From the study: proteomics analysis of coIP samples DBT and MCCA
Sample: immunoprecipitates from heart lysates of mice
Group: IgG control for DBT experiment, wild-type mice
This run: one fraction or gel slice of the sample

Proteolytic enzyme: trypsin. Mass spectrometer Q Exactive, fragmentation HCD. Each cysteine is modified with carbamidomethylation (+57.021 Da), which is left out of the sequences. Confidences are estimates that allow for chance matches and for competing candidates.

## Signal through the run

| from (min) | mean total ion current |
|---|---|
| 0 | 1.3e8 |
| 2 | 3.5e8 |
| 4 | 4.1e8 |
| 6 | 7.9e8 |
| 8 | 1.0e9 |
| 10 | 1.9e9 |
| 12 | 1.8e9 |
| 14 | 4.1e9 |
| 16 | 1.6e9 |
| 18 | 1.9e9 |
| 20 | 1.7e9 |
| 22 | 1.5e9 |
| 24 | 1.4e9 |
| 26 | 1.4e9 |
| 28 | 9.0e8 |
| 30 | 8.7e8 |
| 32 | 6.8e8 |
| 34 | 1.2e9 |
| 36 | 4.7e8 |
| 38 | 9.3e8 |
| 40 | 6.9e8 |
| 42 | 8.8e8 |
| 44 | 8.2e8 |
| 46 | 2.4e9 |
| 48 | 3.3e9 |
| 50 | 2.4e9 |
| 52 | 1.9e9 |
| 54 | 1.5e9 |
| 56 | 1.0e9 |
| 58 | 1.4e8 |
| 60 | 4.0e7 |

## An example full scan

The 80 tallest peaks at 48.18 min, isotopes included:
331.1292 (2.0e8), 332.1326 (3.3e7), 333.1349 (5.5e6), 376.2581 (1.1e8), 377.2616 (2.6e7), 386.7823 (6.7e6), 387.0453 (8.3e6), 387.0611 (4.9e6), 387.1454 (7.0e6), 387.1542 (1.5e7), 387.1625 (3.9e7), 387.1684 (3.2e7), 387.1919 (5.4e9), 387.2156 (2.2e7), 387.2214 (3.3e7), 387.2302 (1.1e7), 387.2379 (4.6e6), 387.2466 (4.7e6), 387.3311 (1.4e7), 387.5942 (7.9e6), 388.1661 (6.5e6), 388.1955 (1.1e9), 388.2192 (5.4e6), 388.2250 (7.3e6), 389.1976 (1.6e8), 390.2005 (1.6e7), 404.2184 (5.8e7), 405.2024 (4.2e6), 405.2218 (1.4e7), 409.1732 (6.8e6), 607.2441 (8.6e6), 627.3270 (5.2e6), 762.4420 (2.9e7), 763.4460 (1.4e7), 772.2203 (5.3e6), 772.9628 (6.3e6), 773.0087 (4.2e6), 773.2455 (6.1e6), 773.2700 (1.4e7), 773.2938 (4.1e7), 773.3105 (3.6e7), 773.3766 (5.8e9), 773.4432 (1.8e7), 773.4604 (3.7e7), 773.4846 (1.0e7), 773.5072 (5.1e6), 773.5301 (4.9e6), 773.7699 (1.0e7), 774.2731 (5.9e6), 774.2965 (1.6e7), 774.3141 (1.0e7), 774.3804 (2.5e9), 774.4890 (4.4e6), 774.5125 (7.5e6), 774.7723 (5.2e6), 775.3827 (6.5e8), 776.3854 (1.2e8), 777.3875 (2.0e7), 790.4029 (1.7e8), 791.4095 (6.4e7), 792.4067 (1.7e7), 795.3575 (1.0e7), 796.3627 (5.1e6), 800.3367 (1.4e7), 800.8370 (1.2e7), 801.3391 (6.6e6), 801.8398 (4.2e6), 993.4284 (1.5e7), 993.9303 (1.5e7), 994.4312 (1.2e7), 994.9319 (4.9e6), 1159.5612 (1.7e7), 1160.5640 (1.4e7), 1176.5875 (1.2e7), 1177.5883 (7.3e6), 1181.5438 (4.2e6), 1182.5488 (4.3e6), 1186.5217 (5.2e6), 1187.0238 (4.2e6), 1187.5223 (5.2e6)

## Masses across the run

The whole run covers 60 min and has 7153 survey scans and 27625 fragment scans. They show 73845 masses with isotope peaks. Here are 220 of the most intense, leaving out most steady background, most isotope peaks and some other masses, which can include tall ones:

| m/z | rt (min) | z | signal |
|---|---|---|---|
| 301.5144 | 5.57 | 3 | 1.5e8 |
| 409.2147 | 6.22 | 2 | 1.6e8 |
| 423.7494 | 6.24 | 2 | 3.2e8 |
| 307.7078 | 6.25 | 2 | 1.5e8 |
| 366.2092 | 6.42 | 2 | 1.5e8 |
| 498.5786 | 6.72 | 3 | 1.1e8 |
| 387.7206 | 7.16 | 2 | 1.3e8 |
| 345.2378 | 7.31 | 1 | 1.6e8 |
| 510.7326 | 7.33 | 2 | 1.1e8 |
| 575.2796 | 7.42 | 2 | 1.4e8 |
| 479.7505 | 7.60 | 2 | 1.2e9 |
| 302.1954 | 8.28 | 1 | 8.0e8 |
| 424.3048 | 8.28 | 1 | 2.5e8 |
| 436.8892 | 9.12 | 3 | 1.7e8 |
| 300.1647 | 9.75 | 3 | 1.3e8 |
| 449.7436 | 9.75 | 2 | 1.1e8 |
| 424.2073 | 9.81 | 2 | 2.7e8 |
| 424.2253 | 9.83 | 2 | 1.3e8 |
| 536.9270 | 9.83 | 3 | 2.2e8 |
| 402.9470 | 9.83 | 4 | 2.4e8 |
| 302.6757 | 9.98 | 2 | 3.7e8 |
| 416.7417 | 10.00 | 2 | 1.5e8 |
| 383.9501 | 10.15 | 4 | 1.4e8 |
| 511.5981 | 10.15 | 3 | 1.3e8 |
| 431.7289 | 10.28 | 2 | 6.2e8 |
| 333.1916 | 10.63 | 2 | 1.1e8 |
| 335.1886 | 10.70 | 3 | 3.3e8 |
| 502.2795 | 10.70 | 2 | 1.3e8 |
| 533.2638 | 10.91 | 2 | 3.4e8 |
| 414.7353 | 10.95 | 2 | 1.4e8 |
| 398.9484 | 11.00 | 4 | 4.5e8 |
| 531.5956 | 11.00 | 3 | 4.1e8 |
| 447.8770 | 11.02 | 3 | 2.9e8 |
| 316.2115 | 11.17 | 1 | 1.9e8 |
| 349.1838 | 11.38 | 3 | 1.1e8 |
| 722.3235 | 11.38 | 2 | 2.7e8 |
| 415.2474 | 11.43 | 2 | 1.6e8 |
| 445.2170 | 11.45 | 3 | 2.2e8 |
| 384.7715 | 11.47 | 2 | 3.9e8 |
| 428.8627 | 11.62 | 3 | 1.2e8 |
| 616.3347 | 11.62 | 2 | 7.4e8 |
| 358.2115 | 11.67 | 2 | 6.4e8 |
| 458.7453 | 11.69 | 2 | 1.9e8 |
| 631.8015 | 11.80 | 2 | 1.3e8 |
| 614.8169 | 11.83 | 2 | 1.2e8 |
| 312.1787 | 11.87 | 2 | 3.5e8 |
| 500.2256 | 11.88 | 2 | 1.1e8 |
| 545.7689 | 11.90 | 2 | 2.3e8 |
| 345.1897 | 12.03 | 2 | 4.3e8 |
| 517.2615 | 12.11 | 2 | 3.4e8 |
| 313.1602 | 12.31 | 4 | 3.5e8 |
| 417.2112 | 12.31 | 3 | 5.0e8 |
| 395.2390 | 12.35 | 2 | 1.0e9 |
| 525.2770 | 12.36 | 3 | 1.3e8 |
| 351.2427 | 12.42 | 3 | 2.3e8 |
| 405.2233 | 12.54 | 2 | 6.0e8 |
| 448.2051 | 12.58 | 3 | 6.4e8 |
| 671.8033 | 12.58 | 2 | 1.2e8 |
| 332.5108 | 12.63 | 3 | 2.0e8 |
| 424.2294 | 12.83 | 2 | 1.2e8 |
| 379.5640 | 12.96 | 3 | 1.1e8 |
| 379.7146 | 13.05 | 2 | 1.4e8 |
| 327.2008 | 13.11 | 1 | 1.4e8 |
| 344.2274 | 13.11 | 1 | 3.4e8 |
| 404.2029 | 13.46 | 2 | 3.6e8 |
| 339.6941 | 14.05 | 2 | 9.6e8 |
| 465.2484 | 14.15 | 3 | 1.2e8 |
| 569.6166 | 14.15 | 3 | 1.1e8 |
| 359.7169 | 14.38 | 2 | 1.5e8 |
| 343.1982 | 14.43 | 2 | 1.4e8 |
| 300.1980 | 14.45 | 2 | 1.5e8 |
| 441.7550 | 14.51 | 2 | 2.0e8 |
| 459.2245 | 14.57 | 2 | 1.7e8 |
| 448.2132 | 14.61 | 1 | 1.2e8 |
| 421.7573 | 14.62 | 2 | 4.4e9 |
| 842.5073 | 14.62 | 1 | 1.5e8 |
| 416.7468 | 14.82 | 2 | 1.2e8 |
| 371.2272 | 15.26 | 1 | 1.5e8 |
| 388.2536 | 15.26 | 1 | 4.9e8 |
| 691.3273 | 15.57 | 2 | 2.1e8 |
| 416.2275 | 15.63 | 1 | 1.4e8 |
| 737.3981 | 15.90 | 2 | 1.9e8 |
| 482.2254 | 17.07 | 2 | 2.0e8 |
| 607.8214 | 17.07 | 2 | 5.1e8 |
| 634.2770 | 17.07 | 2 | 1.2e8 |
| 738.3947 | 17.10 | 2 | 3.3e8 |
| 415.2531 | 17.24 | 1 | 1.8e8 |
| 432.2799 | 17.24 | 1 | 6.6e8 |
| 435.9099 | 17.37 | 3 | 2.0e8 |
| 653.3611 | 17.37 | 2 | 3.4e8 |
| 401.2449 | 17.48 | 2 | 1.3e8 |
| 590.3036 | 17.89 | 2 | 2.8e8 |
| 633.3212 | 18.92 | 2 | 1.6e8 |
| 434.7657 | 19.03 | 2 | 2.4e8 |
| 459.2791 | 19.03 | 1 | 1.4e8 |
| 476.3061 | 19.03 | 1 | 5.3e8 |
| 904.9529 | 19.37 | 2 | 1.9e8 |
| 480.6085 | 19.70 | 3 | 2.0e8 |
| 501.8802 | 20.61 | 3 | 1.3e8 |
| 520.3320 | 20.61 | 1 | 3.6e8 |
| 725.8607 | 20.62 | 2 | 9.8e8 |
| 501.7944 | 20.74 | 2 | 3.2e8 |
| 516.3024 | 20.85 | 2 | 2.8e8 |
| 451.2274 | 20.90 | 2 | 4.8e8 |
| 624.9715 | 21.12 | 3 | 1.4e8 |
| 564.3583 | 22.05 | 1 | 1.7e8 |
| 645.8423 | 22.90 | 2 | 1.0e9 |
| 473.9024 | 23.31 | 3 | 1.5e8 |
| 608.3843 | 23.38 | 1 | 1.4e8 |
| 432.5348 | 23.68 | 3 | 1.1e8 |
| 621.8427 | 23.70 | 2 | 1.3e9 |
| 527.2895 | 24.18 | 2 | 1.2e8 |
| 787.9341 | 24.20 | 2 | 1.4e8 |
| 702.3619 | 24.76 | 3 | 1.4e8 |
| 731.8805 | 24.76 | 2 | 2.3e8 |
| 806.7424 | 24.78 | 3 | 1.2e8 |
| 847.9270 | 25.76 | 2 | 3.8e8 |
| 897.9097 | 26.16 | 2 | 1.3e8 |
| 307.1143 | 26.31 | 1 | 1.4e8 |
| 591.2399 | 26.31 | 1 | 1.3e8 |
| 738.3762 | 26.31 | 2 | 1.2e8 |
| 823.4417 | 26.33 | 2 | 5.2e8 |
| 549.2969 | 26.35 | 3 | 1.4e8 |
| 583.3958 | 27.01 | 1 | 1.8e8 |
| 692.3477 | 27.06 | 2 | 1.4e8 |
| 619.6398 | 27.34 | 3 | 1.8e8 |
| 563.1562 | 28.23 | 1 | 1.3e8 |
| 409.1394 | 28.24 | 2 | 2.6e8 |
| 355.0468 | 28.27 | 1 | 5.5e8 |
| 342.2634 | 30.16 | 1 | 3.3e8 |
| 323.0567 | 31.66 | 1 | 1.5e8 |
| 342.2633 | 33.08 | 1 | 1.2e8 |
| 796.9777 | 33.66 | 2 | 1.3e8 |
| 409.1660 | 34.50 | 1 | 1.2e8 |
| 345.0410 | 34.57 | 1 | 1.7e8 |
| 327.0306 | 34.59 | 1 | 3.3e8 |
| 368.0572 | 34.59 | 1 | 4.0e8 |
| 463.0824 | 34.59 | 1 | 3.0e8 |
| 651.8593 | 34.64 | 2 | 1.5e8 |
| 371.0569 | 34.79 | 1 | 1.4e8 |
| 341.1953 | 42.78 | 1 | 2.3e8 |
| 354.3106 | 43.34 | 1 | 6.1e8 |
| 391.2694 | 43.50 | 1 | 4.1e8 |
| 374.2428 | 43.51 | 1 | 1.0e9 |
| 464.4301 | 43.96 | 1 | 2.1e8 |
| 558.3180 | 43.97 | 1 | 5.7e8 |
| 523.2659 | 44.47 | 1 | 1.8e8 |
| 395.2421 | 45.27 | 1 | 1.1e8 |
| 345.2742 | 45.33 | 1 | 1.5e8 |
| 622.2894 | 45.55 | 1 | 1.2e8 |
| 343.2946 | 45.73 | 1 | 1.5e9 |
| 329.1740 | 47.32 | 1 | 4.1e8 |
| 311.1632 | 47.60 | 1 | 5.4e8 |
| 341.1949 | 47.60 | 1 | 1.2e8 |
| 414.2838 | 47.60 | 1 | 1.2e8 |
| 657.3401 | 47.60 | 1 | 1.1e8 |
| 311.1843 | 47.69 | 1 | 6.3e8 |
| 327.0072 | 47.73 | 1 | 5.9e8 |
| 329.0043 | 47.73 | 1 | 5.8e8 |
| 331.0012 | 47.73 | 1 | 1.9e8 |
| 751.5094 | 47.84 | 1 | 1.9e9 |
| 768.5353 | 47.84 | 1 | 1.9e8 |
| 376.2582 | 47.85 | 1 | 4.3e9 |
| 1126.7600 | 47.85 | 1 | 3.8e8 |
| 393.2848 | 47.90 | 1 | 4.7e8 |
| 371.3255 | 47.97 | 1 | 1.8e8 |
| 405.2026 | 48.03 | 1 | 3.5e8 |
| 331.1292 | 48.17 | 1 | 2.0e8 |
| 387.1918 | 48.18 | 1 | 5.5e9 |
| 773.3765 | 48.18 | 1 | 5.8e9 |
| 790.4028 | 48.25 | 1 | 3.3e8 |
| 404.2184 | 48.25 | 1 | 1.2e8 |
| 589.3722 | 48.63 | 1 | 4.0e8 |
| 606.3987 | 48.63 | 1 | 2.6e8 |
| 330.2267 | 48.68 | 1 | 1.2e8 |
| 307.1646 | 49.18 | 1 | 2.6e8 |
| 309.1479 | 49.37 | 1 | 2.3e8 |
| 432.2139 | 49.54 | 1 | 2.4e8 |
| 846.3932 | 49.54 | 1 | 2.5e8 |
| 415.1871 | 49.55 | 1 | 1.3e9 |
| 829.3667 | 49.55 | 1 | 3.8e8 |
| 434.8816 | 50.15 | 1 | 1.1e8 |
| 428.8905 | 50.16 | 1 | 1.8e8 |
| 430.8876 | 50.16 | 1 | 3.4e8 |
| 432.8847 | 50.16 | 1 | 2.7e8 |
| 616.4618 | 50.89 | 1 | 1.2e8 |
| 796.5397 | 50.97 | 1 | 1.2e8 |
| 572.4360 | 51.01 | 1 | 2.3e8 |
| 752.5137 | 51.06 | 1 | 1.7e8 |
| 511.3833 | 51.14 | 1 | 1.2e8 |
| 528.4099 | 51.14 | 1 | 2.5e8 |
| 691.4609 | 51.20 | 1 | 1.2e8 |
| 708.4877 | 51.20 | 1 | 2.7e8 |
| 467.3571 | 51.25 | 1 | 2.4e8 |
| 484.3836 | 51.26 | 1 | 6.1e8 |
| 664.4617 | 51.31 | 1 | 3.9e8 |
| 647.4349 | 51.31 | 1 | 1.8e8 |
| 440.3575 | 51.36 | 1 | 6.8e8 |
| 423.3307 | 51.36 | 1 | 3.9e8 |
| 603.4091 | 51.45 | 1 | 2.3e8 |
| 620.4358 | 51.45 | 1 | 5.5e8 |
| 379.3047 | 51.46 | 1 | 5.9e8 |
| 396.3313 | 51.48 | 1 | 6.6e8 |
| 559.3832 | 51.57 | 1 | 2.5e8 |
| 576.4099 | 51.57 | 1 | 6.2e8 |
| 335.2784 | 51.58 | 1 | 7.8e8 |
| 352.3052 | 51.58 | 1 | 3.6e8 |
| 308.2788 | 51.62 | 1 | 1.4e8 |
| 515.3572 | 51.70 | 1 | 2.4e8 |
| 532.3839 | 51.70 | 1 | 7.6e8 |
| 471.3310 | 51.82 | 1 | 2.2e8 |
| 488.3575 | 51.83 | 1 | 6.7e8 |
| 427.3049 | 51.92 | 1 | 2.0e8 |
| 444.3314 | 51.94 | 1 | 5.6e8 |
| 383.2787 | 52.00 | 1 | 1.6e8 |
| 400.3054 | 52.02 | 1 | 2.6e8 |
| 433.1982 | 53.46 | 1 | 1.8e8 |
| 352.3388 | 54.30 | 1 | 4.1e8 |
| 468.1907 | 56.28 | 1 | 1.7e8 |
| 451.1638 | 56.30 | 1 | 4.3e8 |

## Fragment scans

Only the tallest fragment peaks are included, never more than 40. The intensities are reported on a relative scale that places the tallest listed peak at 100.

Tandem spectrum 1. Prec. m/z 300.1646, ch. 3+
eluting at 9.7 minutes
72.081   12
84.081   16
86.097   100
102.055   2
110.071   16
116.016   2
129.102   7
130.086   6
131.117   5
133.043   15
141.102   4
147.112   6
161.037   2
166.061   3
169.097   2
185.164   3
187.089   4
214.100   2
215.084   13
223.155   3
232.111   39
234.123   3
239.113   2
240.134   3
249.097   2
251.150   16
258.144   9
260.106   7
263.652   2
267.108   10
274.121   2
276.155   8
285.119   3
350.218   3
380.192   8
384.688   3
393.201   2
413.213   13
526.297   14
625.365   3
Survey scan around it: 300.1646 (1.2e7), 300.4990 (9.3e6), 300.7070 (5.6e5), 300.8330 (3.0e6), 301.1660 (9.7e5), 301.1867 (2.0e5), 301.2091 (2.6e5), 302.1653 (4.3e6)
Annotation: 72.081 immonium V, 84.081 immonium K-NH3, 86.097 immonium L/I, 102.055 immonium E, 110.071 immonium H, 129.102 y1-H2O, 130.086 y1-NH3, 133.043 immonium C(cam), 147.112 y1, 223.155 LH-CO internal, 232.111 CV-CO internal, 239.113 HE-CO internal, 249.097 HE-H2O internal, 251.150 LH internal, 258.144 y2-H2O, 260.106 CV internal, 263.652 y4++, 267.108 HE internal, 274.121 b2, 276.155 y2, 350.218 VLH internal, 380.192 LHE internal, 384.688 y6-NH3++, 393.201 y6++, 413.213 y3, 526.297 y4, 625.365 y5
Match: LCVLHEK (0.98)
Source protein: Albumin (ALB, P02769, Bos taurus), a common contaminant

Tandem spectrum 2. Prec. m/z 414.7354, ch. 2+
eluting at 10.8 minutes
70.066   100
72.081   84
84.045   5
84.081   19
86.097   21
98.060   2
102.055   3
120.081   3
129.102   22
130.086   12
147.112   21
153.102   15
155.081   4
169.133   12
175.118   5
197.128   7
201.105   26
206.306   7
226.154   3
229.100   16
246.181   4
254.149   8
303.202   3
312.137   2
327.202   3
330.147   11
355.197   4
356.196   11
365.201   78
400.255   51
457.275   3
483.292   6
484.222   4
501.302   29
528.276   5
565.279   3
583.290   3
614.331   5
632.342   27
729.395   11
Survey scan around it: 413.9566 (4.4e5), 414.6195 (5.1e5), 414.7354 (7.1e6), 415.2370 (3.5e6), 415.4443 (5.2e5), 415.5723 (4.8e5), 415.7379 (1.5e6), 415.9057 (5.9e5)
Annotation: 70.066 immonium P, 72.081 immonium V, 84.081 immonium K-NH3, 129.102 y1-H2O, 130.086 y1-NH3, 147.112 y1, 155.081 PG internal, 169.133 a2, 197.128 b2, 201.105 PM-CO internal, 229.100 PM internal, 246.181 y2, 254.149 PGV internal, 303.202 y3, 312.137 PMT-H2O internal, 330.147 PMT internal, 355.197 TPGV internal, 356.196 y7-H2O++, 365.201 y7++, 400.255 y4, 483.292 y5-H2O, 484.222 PMTPG internal, 501.302 y5, 565.279 b6-H2O, 583.290 b6, 614.331 y6-H2O, 632.342 y6, 729.395 y7
Match: VPMTPGVK (0.99)
Source protein: Sarcoplasmic/endoplasmic reticulum calcium ATPase 2 (Atp2a2, O55143)

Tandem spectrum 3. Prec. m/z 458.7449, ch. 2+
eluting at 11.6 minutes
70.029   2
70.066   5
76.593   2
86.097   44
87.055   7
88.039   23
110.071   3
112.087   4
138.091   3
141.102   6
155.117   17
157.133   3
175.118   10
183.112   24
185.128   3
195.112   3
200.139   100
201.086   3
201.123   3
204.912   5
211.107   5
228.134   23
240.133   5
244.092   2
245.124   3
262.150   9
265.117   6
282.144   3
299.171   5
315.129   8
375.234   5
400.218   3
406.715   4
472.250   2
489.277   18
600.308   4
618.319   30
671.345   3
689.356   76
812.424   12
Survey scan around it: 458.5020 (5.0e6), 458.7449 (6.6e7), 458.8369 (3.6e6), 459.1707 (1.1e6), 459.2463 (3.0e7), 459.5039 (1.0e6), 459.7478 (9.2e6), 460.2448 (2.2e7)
Annotation: 86.097 immonium L/I, 87.055 a1, 112.087 immonium R-NH3, 157.133 LA-CO internal, 175.118 y1, 183.112 IS-H2O internal, 185.128 LA internal, 200.139 a2, 201.086 AE internal, 201.123 IS internal, 211.107 b2-NH3, 228.134 b2, 244.092 EN internal, 245.124 y2-NH3, 262.150 y2, 282.144 b3-NH3, 299.171 b3, 315.129 AEN internal, 375.234 y3, 472.250 y4-NH3, 489.277 y4, 600.308 y5-H2O, 618.319 y5, 671.345 y6-H2O, 689.356 y6
Match: NLAENISR (0.99)
Source protein: Glycogen phosphorylase, muscle form (Pygm, Q9WUB3) (or a close relative)

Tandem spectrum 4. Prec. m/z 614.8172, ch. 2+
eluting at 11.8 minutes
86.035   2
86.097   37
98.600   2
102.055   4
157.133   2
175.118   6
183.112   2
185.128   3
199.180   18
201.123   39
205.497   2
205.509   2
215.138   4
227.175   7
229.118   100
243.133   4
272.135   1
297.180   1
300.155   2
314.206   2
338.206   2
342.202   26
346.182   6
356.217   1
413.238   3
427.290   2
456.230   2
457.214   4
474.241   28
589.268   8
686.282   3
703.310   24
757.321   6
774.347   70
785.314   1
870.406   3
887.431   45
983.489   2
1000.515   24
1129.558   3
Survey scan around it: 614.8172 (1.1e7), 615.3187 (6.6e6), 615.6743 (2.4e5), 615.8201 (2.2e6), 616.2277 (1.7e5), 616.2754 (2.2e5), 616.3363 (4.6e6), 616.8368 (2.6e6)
Annotation: 86.097 immonium L/I, 102.055 immonium E, 157.133 IA-CO internal, 175.118 y1, 185.128 IA internal, 199.180 II-CO internal, 201.123 a2, 215.138 EI-CO internal, 227.175 II internal, 229.118 b2, 243.133 EI internal, 272.135 y2-NH3, 314.206 a3, 338.206 EII-H2O internal, 342.202 b3, 346.182 y3, 356.217 EII internal, 456.230 y4-H2O, 457.214 y4-NH3, 474.241 y4, 589.268 y5, 686.282 y6-NH3, 703.310 y6, 757.321 y7-NH3, 774.347 y7, 870.406 y8-NH3, 887.431 y8, 983.489 y9-NH3, 1000.515 y9, 1129.558 y10
Match: VEIIANDQGNR (0.99)
Source protein: Endoplasmic reticulum chaperone BiP (Hspa5, P20029) (or a close relative)

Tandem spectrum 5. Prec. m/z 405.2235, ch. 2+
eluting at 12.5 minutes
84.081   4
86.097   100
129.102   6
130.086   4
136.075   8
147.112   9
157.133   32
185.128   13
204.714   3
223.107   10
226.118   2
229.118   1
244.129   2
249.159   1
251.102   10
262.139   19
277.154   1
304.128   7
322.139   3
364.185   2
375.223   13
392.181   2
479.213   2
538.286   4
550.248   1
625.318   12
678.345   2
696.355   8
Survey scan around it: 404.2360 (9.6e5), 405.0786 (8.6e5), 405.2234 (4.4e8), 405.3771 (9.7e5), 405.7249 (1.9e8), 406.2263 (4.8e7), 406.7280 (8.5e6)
Annotation: 84.081 immonium K-NH3, 86.097 immonium L/I, 129.102 y1-H2O, 130.086 y1-NH3, 136.075 immonium Y, 147.112 y1, 157.133 a2, 185.128 b2, 223.107 SY-CO internal, 229.118 LD internal, 244.129 y2-H2O, 249.159 YL-CO internal, 251.102 SY internal, 262.139 y2, 277.154 YL internal, 304.128 ASY-H2O internal, 322.139 ASY internal, 364.185 SYL internal, 375.223 y3, 392.181 YLD internal, 479.213 SYLD internal, 538.286 y4, 625.318 y5, 678.345 y6-H2O, 696.355 y6
Match: LASYLDK (0.99)
Source protein: Keratin, type I cytoskeletal 10 (KRT10, P13645, Homo sapiens) (or a close relative), a common contaminant

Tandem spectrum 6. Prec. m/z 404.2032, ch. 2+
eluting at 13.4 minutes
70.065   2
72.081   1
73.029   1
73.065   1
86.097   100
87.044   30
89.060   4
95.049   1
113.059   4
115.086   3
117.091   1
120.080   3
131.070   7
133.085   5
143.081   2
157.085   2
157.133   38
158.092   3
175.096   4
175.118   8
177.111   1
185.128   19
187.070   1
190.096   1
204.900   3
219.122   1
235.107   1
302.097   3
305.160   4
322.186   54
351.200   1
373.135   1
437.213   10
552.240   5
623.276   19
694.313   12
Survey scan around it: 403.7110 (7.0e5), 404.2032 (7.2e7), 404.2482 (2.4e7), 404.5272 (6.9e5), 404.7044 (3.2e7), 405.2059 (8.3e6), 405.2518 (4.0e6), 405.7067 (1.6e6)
Annotation: 86.097 immonium L/I, 115.086 AA-CO internal, 120.080 immonium F, 143.081 AA internal, 157.133 a2, 158.092 y1-NH3, 175.118 y1, 185.128 b2, 187.070 AD internal, 302.097 ADD internal, 305.160 y2-NH3, 322.186 y2, 373.135 AADD internal, 437.213 y3, 552.240 y4, 623.276 y5, 694.313 y6
Match: LAADDFR (0.99)

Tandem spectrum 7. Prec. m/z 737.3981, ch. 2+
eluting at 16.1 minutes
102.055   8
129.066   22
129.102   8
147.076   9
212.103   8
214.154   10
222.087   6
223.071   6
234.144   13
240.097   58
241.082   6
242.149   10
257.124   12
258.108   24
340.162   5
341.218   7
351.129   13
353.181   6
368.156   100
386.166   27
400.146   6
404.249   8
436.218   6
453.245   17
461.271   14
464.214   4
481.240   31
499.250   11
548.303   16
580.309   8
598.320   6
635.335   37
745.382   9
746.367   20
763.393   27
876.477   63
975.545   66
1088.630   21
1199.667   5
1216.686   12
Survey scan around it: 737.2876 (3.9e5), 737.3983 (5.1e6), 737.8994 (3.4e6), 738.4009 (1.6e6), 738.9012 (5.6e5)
Annotation: 102.055 a1, 129.102 y1-H2O, 214.154 QI-CO internal, 234.144 y2, 240.097 b2-H2O, 241.082 b2-NH3, 242.149 QI internal, 257.124 QQ internal, 258.108 b2, 341.218 QIV internal, 368.156 b3-H2O, 386.166 b3, 404.249 y4, 461.271 y5, 481.240 b4-H2O, 499.250 b4, 548.303 y6, 580.309 b5-H2O, 598.320 b5, 635.335 y7, 745.382 y8-H2O, 746.367 y8-NH3, 763.393 y8, 876.477 y9, 975.545 y10, 1088.630 y11, 1199.667 y12-NH3, 1216.686 y12
Match: EQQIVIQSSGGLSK (0.99)
Source protein: Stress-70 protein, mitochondrial (Hspa9, P38647)

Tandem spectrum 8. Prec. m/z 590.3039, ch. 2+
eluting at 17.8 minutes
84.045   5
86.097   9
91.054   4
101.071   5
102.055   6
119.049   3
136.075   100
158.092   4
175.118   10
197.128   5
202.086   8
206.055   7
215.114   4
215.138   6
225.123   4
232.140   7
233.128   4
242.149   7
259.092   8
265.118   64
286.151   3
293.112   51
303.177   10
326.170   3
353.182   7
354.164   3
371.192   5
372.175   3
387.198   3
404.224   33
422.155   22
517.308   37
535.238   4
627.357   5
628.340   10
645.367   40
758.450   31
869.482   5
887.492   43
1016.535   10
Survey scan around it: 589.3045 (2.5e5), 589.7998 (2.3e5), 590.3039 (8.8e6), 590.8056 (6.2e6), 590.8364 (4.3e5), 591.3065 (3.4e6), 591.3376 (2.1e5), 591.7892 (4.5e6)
Annotation: 84.045 immonium E-H2O, 86.097 immonium L/I, 101.071 immonium Q, 102.055 immonium E, 136.075 immonium Y, 158.092 y1-NH3, 175.118 y1, 197.128 IT-H2O internal, 215.114 y2-NH3, 215.138 IT internal, 232.140 y2, 242.149 LQ internal, 259.092 EE internal, 265.118 a2, 286.151 y3-NH3, 293.112 b2, 303.177 y3, 353.182 ELQ-H2O internal, 354.164 EEL-H2O internal, 371.192 ELQ internal, 372.175 EEL internal, 387.198 y4-NH3, 404.224 y4, 422.155 b3, 517.308 y5, 535.238 b4, 627.357 y6-H2O, 628.340 y6-NH3, 645.367 y6, 758.450 y7, 869.482 y8-H2O, 887.492 y8, 1016.535 y9
Match: YEELQITAGR (0.99)
Source protein: Keratin, type II cytoskeletal 1 (KRT1, P04264, Homo sapiens) (or a close relative), a common contaminant

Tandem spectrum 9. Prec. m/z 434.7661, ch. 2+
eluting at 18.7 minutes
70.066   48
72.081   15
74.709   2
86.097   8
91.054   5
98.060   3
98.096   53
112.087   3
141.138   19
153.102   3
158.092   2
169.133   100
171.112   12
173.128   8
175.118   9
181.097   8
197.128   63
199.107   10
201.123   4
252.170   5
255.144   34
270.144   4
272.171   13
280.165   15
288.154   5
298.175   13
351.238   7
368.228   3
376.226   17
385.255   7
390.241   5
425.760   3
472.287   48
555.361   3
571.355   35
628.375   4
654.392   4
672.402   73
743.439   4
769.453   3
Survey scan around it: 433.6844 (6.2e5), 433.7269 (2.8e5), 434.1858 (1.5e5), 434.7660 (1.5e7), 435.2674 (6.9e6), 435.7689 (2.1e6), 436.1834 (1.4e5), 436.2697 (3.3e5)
Annotation: 70.066 immonium P, 72.081 immonium V, 86.097 immonium L/I, 98.096 a1, 112.087 immonium R-NH3, 158.092 y1-NH3, 169.133 a2, 173.128 TV-CO internal, 175.118 y1, 197.128 b2, 201.123 TV internal, 255.144 y2-NH3, 270.144 TVS-H2O internal, 272.171 y2, 280.165 b3-H2O, 288.154 TVS internal, 298.175 b3, 368.228 y3-NH3, 385.255 y3, 425.760 parent-H2O++, 472.287 y4, 571.355 y5, 654.392 y6-H2O, 672.402 y6, 743.439 y7
Match: (+26)-VATVSLPR (0.85)
Source protein: Trypsin (P00761, Sus scrofa), a common contaminant

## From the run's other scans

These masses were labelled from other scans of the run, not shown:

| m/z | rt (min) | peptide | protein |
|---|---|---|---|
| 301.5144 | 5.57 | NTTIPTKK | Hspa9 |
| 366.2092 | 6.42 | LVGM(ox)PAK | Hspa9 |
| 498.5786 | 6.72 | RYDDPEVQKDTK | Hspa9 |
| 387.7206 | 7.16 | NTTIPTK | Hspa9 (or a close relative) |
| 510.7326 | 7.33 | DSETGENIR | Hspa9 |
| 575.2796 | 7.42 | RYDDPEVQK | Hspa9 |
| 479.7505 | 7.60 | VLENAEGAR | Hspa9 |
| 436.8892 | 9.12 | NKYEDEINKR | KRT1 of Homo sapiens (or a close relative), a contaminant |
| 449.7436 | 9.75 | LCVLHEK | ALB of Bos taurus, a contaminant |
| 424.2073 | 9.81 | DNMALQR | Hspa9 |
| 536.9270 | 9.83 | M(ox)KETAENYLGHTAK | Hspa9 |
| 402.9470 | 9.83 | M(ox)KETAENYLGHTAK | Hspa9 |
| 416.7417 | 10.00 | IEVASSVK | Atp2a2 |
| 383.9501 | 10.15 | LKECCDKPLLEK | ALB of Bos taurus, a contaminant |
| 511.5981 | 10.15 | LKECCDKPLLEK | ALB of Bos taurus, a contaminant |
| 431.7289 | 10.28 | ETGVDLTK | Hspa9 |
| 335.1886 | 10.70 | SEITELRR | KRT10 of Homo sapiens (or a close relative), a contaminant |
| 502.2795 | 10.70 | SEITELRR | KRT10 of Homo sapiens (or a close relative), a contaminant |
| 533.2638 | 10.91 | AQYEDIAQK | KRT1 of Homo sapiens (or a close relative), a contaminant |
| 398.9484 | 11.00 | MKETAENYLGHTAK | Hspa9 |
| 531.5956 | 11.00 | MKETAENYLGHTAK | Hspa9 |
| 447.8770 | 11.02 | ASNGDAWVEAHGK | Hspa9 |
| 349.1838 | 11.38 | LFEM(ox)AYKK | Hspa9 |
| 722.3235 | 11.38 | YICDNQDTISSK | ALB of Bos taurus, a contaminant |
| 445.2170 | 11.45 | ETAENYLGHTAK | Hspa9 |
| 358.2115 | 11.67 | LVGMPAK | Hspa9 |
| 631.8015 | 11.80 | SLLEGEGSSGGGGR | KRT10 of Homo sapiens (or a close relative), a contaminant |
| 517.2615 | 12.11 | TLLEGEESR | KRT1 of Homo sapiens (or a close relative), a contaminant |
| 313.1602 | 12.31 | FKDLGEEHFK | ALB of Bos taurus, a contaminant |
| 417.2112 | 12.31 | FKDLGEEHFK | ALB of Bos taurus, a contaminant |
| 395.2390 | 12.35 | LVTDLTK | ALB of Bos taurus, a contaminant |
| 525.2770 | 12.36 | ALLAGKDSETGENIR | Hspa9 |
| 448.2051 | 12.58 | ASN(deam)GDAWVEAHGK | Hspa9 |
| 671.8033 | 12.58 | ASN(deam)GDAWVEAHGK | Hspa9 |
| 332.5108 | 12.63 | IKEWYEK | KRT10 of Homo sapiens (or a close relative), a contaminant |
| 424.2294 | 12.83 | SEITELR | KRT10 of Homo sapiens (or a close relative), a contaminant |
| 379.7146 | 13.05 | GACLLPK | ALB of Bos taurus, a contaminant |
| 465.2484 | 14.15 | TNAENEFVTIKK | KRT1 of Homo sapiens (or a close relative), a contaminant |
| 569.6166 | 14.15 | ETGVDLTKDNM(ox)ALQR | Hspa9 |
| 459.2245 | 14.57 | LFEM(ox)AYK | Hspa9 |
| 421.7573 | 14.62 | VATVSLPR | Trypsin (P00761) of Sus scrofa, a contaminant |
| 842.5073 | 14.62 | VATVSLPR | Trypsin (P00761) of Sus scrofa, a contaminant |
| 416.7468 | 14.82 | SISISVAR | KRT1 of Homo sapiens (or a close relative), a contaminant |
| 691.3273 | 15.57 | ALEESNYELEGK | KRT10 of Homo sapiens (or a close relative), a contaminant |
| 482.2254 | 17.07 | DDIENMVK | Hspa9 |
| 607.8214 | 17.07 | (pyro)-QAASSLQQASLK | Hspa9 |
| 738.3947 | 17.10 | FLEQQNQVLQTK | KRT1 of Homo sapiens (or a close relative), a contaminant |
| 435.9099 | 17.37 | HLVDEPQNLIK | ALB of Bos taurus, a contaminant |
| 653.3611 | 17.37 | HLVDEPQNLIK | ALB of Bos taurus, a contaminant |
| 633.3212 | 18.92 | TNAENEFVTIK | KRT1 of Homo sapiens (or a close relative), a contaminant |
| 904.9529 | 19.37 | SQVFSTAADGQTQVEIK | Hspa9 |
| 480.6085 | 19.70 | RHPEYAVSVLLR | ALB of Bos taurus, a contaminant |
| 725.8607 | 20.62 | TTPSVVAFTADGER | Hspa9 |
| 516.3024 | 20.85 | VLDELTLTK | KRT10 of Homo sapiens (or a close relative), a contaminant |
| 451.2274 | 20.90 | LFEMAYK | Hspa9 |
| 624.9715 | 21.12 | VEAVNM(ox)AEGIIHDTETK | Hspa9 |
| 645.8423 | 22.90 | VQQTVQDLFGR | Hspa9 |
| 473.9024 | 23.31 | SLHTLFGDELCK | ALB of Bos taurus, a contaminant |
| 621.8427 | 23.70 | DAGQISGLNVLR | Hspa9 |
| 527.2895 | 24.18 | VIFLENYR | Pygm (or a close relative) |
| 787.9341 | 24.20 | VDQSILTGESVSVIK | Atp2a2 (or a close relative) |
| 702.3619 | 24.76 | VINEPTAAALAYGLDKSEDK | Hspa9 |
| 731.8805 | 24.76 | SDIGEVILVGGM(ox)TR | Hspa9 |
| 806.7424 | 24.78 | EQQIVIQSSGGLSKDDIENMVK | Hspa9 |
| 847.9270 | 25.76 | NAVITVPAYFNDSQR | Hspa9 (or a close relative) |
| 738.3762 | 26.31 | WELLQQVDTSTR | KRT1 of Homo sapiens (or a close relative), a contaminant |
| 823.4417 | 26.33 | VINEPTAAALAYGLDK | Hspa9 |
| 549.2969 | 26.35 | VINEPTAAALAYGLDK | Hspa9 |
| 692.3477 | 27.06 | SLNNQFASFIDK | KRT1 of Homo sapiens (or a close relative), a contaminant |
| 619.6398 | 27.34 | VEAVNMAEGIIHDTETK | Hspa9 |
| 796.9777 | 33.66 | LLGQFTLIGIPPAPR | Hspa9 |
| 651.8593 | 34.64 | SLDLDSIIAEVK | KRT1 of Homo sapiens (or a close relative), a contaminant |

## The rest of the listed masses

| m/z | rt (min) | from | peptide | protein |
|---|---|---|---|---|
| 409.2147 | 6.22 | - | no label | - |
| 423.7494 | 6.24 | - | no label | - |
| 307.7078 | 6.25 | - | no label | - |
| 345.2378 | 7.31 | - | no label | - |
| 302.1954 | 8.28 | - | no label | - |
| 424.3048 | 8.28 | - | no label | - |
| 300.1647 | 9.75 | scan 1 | LCVLHEK | ALB of Bos taurus, a contaminant |
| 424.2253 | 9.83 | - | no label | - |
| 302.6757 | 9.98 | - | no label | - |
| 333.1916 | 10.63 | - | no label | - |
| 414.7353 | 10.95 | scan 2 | VPMTPGVK | Atp2a2 |
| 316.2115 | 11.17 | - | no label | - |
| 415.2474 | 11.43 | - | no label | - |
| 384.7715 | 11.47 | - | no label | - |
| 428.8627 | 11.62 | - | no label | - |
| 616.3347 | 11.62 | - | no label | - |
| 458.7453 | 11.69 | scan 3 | NLAENISR | Pygm (or a close relative) |
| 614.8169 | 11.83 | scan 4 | VEIIANDQGNR | Hspa5 (or a close relative) |
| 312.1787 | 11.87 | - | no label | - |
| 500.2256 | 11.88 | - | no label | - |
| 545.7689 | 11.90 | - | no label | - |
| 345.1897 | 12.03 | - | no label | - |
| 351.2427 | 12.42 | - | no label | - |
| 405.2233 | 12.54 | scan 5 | LASYLDK | KRT10 of Homo sapiens (or a close relative), a contaminant |
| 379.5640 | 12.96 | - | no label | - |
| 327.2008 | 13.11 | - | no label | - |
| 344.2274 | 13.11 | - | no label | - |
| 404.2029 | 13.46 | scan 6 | LAADDFR | - |
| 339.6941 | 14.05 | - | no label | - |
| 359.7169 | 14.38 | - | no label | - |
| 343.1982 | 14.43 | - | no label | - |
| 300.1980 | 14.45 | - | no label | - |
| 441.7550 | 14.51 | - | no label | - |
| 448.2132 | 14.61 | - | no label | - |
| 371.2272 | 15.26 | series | probably an ethoxylated polymer, in a series 44.026 Da apart in neutral mass | - |
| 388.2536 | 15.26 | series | probably an ethoxylated polymer, in a series 44.026 Da apart in neutral mass | - |
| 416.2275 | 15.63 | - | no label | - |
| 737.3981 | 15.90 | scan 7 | EQQIVIQSSGGLSK | Hspa9 |
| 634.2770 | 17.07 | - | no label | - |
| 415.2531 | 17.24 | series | probably an ethoxylated polymer, in a series 44.026 Da apart in neutral mass | - |
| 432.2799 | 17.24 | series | probably an ethoxylated polymer, in a series 44.026 Da apart in neutral mass | - |
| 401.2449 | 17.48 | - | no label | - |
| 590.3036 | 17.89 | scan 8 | YEELQITAGR | KRT1 of Homo sapiens (or a close relative), a contaminant |
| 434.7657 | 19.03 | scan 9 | (+26)-VATVSLPR | Trypsin (P00761) of Sus scrofa, a contaminant |
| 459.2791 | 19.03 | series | probably an ethoxylated polymer, in a series 44.026 Da apart in neutral mass | - |
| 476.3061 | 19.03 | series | probably an ethoxylated polymer, in a series 44.026 Da apart in neutral mass | - |
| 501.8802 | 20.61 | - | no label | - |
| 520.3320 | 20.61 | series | probably an ethoxylated polymer, in a series 44.026 Da apart in neutral mass | - |
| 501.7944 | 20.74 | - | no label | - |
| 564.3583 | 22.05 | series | probably an ethoxylated polymer, in a series 44.026 Da apart in neutral mass | - |
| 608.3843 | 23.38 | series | probably an ethoxylated polymer, in a series 44.026 Da apart in neutral mass | - |
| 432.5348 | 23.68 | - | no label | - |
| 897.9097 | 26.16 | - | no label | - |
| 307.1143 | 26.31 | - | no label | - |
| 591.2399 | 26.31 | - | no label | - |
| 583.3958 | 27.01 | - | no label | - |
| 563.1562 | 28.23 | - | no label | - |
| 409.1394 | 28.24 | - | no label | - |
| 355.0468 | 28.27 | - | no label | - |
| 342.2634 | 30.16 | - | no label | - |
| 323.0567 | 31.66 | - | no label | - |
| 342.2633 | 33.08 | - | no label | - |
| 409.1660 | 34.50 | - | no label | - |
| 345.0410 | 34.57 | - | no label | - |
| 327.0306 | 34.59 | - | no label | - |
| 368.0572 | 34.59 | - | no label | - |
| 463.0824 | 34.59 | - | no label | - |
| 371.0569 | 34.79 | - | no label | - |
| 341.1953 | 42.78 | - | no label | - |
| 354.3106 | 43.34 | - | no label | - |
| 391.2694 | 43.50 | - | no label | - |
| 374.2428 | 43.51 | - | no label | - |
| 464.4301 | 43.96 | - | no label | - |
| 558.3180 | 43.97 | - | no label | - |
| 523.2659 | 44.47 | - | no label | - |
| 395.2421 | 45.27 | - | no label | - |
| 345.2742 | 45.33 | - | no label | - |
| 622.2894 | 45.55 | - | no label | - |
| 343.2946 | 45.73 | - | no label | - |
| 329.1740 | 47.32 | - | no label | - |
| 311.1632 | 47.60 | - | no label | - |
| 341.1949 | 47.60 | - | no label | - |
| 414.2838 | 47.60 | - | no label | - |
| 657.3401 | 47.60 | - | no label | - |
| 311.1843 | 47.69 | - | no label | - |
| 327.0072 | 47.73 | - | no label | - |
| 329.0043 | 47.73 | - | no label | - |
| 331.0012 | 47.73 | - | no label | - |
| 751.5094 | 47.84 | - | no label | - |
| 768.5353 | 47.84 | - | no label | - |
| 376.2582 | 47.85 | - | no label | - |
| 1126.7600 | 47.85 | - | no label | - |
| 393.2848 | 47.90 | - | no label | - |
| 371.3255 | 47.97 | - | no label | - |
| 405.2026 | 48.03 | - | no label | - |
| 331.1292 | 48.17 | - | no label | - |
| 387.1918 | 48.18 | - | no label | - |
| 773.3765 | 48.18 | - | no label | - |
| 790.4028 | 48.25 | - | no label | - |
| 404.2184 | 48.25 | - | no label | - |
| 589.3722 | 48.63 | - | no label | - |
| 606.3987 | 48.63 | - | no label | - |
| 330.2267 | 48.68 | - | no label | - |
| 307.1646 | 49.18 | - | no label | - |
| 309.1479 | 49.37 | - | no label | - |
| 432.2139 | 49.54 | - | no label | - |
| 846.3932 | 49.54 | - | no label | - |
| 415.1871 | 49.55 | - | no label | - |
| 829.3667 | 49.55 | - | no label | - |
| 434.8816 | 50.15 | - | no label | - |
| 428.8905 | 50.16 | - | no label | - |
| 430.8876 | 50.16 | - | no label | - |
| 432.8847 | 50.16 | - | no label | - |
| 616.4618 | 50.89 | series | probably an ethoxylated polymer, in a series 44.026 Da apart in neutral mass | - |
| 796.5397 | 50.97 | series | probably an ethoxylated polymer, in a series 44.026 Da apart in neutral mass | - |
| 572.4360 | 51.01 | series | probably an ethoxylated polymer, in a series 44.026 Da apart in neutral mass | - |
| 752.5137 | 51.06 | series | probably an ethoxylated polymer, in a series 44.026 Da apart in neutral mass | - |
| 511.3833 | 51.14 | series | probably an ethoxylated polymer, in a series 44.026 Da apart in neutral mass | - |
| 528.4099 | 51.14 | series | probably an ethoxylated polymer, in a series 44.026 Da apart in neutral mass | - |
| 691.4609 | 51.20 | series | probably an ethoxylated polymer, in a series 44.026 Da apart in neutral mass | - |
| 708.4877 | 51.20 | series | probably an ethoxylated polymer, in a series 44.026 Da apart in neutral mass | - |
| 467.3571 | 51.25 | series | probably an ethoxylated polymer, in a series 44.026 Da apart in neutral mass | - |
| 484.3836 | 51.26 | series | probably an ethoxylated polymer, in a series 44.026 Da apart in neutral mass | - |
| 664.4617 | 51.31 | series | probably an ethoxylated polymer, in a series 44.026 Da apart in neutral mass | - |
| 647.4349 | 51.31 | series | probably an ethoxylated polymer, in a series 44.026 Da apart in neutral mass | - |
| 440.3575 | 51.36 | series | probably an ethoxylated polymer, in a series 44.026 Da apart in neutral mass | - |
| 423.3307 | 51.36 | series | probably an ethoxylated polymer, in a series 44.026 Da apart in neutral mass | - |
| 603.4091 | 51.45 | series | probably an ethoxylated polymer, in a series 44.026 Da apart in neutral mass | - |
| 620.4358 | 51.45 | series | probably an ethoxylated polymer, in a series 44.026 Da apart in neutral mass | - |
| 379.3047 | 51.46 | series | probably an ethoxylated polymer, in a series 44.026 Da apart in neutral mass | - |
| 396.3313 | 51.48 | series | probably an ethoxylated polymer, in a series 44.026 Da apart in neutral mass | - |
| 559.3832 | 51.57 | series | probably an ethoxylated polymer, in a series 44.026 Da apart in neutral mass | - |
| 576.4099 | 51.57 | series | probably an ethoxylated polymer, in a series 44.026 Da apart in neutral mass | - |
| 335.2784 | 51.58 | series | probably an ethoxylated polymer, in a series 44.026 Da apart in neutral mass | - |
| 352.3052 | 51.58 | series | probably an ethoxylated polymer, in a series 44.026 Da apart in neutral mass | - |
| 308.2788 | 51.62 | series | probably an ethoxylated polymer, in a series 44.026 Da apart in neutral mass | - |
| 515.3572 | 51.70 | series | probably an ethoxylated polymer, in a series 44.026 Da apart in neutral mass | - |
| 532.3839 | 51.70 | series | probably an ethoxylated polymer, in a series 44.026 Da apart in neutral mass | - |
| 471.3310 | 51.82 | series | probably an ethoxylated polymer, in a series 44.026 Da apart in neutral mass | - |
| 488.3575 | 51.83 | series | probably an ethoxylated polymer, in a series 44.026 Da apart in neutral mass | - |
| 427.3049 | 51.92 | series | probably an ethoxylated polymer, in a series 44.026 Da apart in neutral mass | - |
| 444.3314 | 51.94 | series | probably an ethoxylated polymer, in a series 44.026 Da apart in neutral mass | - |
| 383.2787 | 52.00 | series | probably an ethoxylated polymer, in a series 44.026 Da apart in neutral mass | - |
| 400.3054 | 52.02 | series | probably an ethoxylated polymer, in a series 44.026 Da apart in neutral mass | - |
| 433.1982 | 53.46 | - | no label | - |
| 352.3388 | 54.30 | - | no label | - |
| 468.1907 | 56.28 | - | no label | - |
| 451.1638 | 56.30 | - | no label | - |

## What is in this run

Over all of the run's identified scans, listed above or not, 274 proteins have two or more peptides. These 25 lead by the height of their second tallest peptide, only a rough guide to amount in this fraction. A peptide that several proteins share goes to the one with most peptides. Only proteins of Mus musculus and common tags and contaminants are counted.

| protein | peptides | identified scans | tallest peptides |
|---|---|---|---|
| Stress-70 protein, mitochondrial (Hspa9, P38647) | 97 | 607 | 1.3e9 1.2e9 1.0e9 |
| Albumin (ALB, P02769, Bos taurus), a common contaminant | 72 | 270 | 1.0e9 5.9e8 5.9e8 |
| Keratin, type II cytoskeletal 1 (KRT1, P04264, Homo sapiens), a common contaminant | 55 | 171 | 3.4e8 3.4e8 3.3e8 |
| Keratin, type I cytoskeletal 10 (KRT10, P13645, Homo sapiens), a common contaminant | 41 | 113 | 6.0e8 3.3e8 2.8e8 |
| Sarcoplasmic/endoplasmic reticulum calcium ATPase 2 (Atp2a2, O55143) | 63 | 206 | 1.5e8 1.4e8 1.4e8 |
| Glycogen phosphorylase, muscle form (Pygm, Q9WUB3) | 62 | 130 | 1.9e8 1.2e8 7.5e7 |
| Keratin, type II cytoskeletal 2 epidermal (KRT2, P35908, Homo sapiens), a common contaminant | 39 | 79 | 1.7e8 1.0e8 9.4e7 |
| Endoplasmic reticulum chaperone BiP (Hspa5, P20029) | 45 | 105 | 1.2e8 8.6e7 7.6e7 |
| Heterogeneous nuclear ribonucleoprotein U (Hnrnpu, Q8VEK3) | 36 | 70 | 9.5e7 8.2e7 8.1e7 |
| Immunoglobulin heavy constant gamma 2A (Ighg2a, P01865) (or a close relative) | 11 | 23 | 7.7e7 7.5e7 1.2e7 |
| Keratin, type I cytoskeletal 9 (KRT9, P35527, Homo sapiens), a common contaminant | 30 | 79 | 1.7e8 7.3e7 7.1e7 |
| Glycogen phosphorylase, brain form (Pygb, Q8CI94) | 43 | 82 | 8.7e7 7.1e7 6.3e7 |
| Trifunctional enzyme subunit alpha, mitochondrial (Hadha, Q8BMS1) | 30 | 77 | 8.8e7 7.1e7 6.5e7 |
| Trypsin (P00761, Sus scrofa), a common contaminant | 8 | 68 | 4.4e9 7.0e7 1.8e7 |
| Heat shock cognate 71 kDa protein (Hspa8, P63017) | 37 | 89 | 7.3e7 6.8e7 4.5e7 |
| ADP/ATP translocase 1 (Slc25a4, P48962) | 23 | 46 | 1.1e8 6.7e7 6.5e7 |
| Carnitine O-palmitoyltransferase 1, muscle isoform (Cpt1b, Q924X2) | 33 | 86 | 6.8e7 5.9e7 5.2e7 |
| ATP-dependent 6-phosphofructokinase, muscle type (Pfkm, P47857) | 34 | 71 | 1.0e8 5.8e7 5.6e7 |
| ATP synthase F(1) complex subunit alpha, mitochondrial (Atp5f1a, Q03265) | 27 | 53 | 7.4e7 5.4e7 5.3e7 |
| Electrogenic aspartate/glutamate antiporter SLC25A12, mitochondrial (Slc25a12, Q8BH59) | 38 | 77 | 5.9e7 5.2e7 4.3e7 |
| Isocitrate dehydrogenase [NADP], mitochondrial (Idh2, P54071) | 25 | 49 | 5.5e7 4.2e7 4.0e7 |
| Keratin, type I cytoskeletal 14 (KRT14, P02533, Homo sapiens), a common contaminant | 27 | 47 | 4.3e7 3.9e7 3.8e7 |
| Polyadenylate-binding protein (Pabpc4, Q6PHQ9) | 24 | 41 | 5.2e7 3.5e7 3.0e7 |
| Heterogeneous nuclear ribonucleoprotein U-like protein 1 (Hnrnpul1, Q8VDM6) | 29 | 49 | 3.3e7 3.2e7 2.5e7 |
| Immunoglobulin heavy constant mu (Ighm, P01872) | 16 | 27 | 5.0e7 3.1e7 2.0e7 |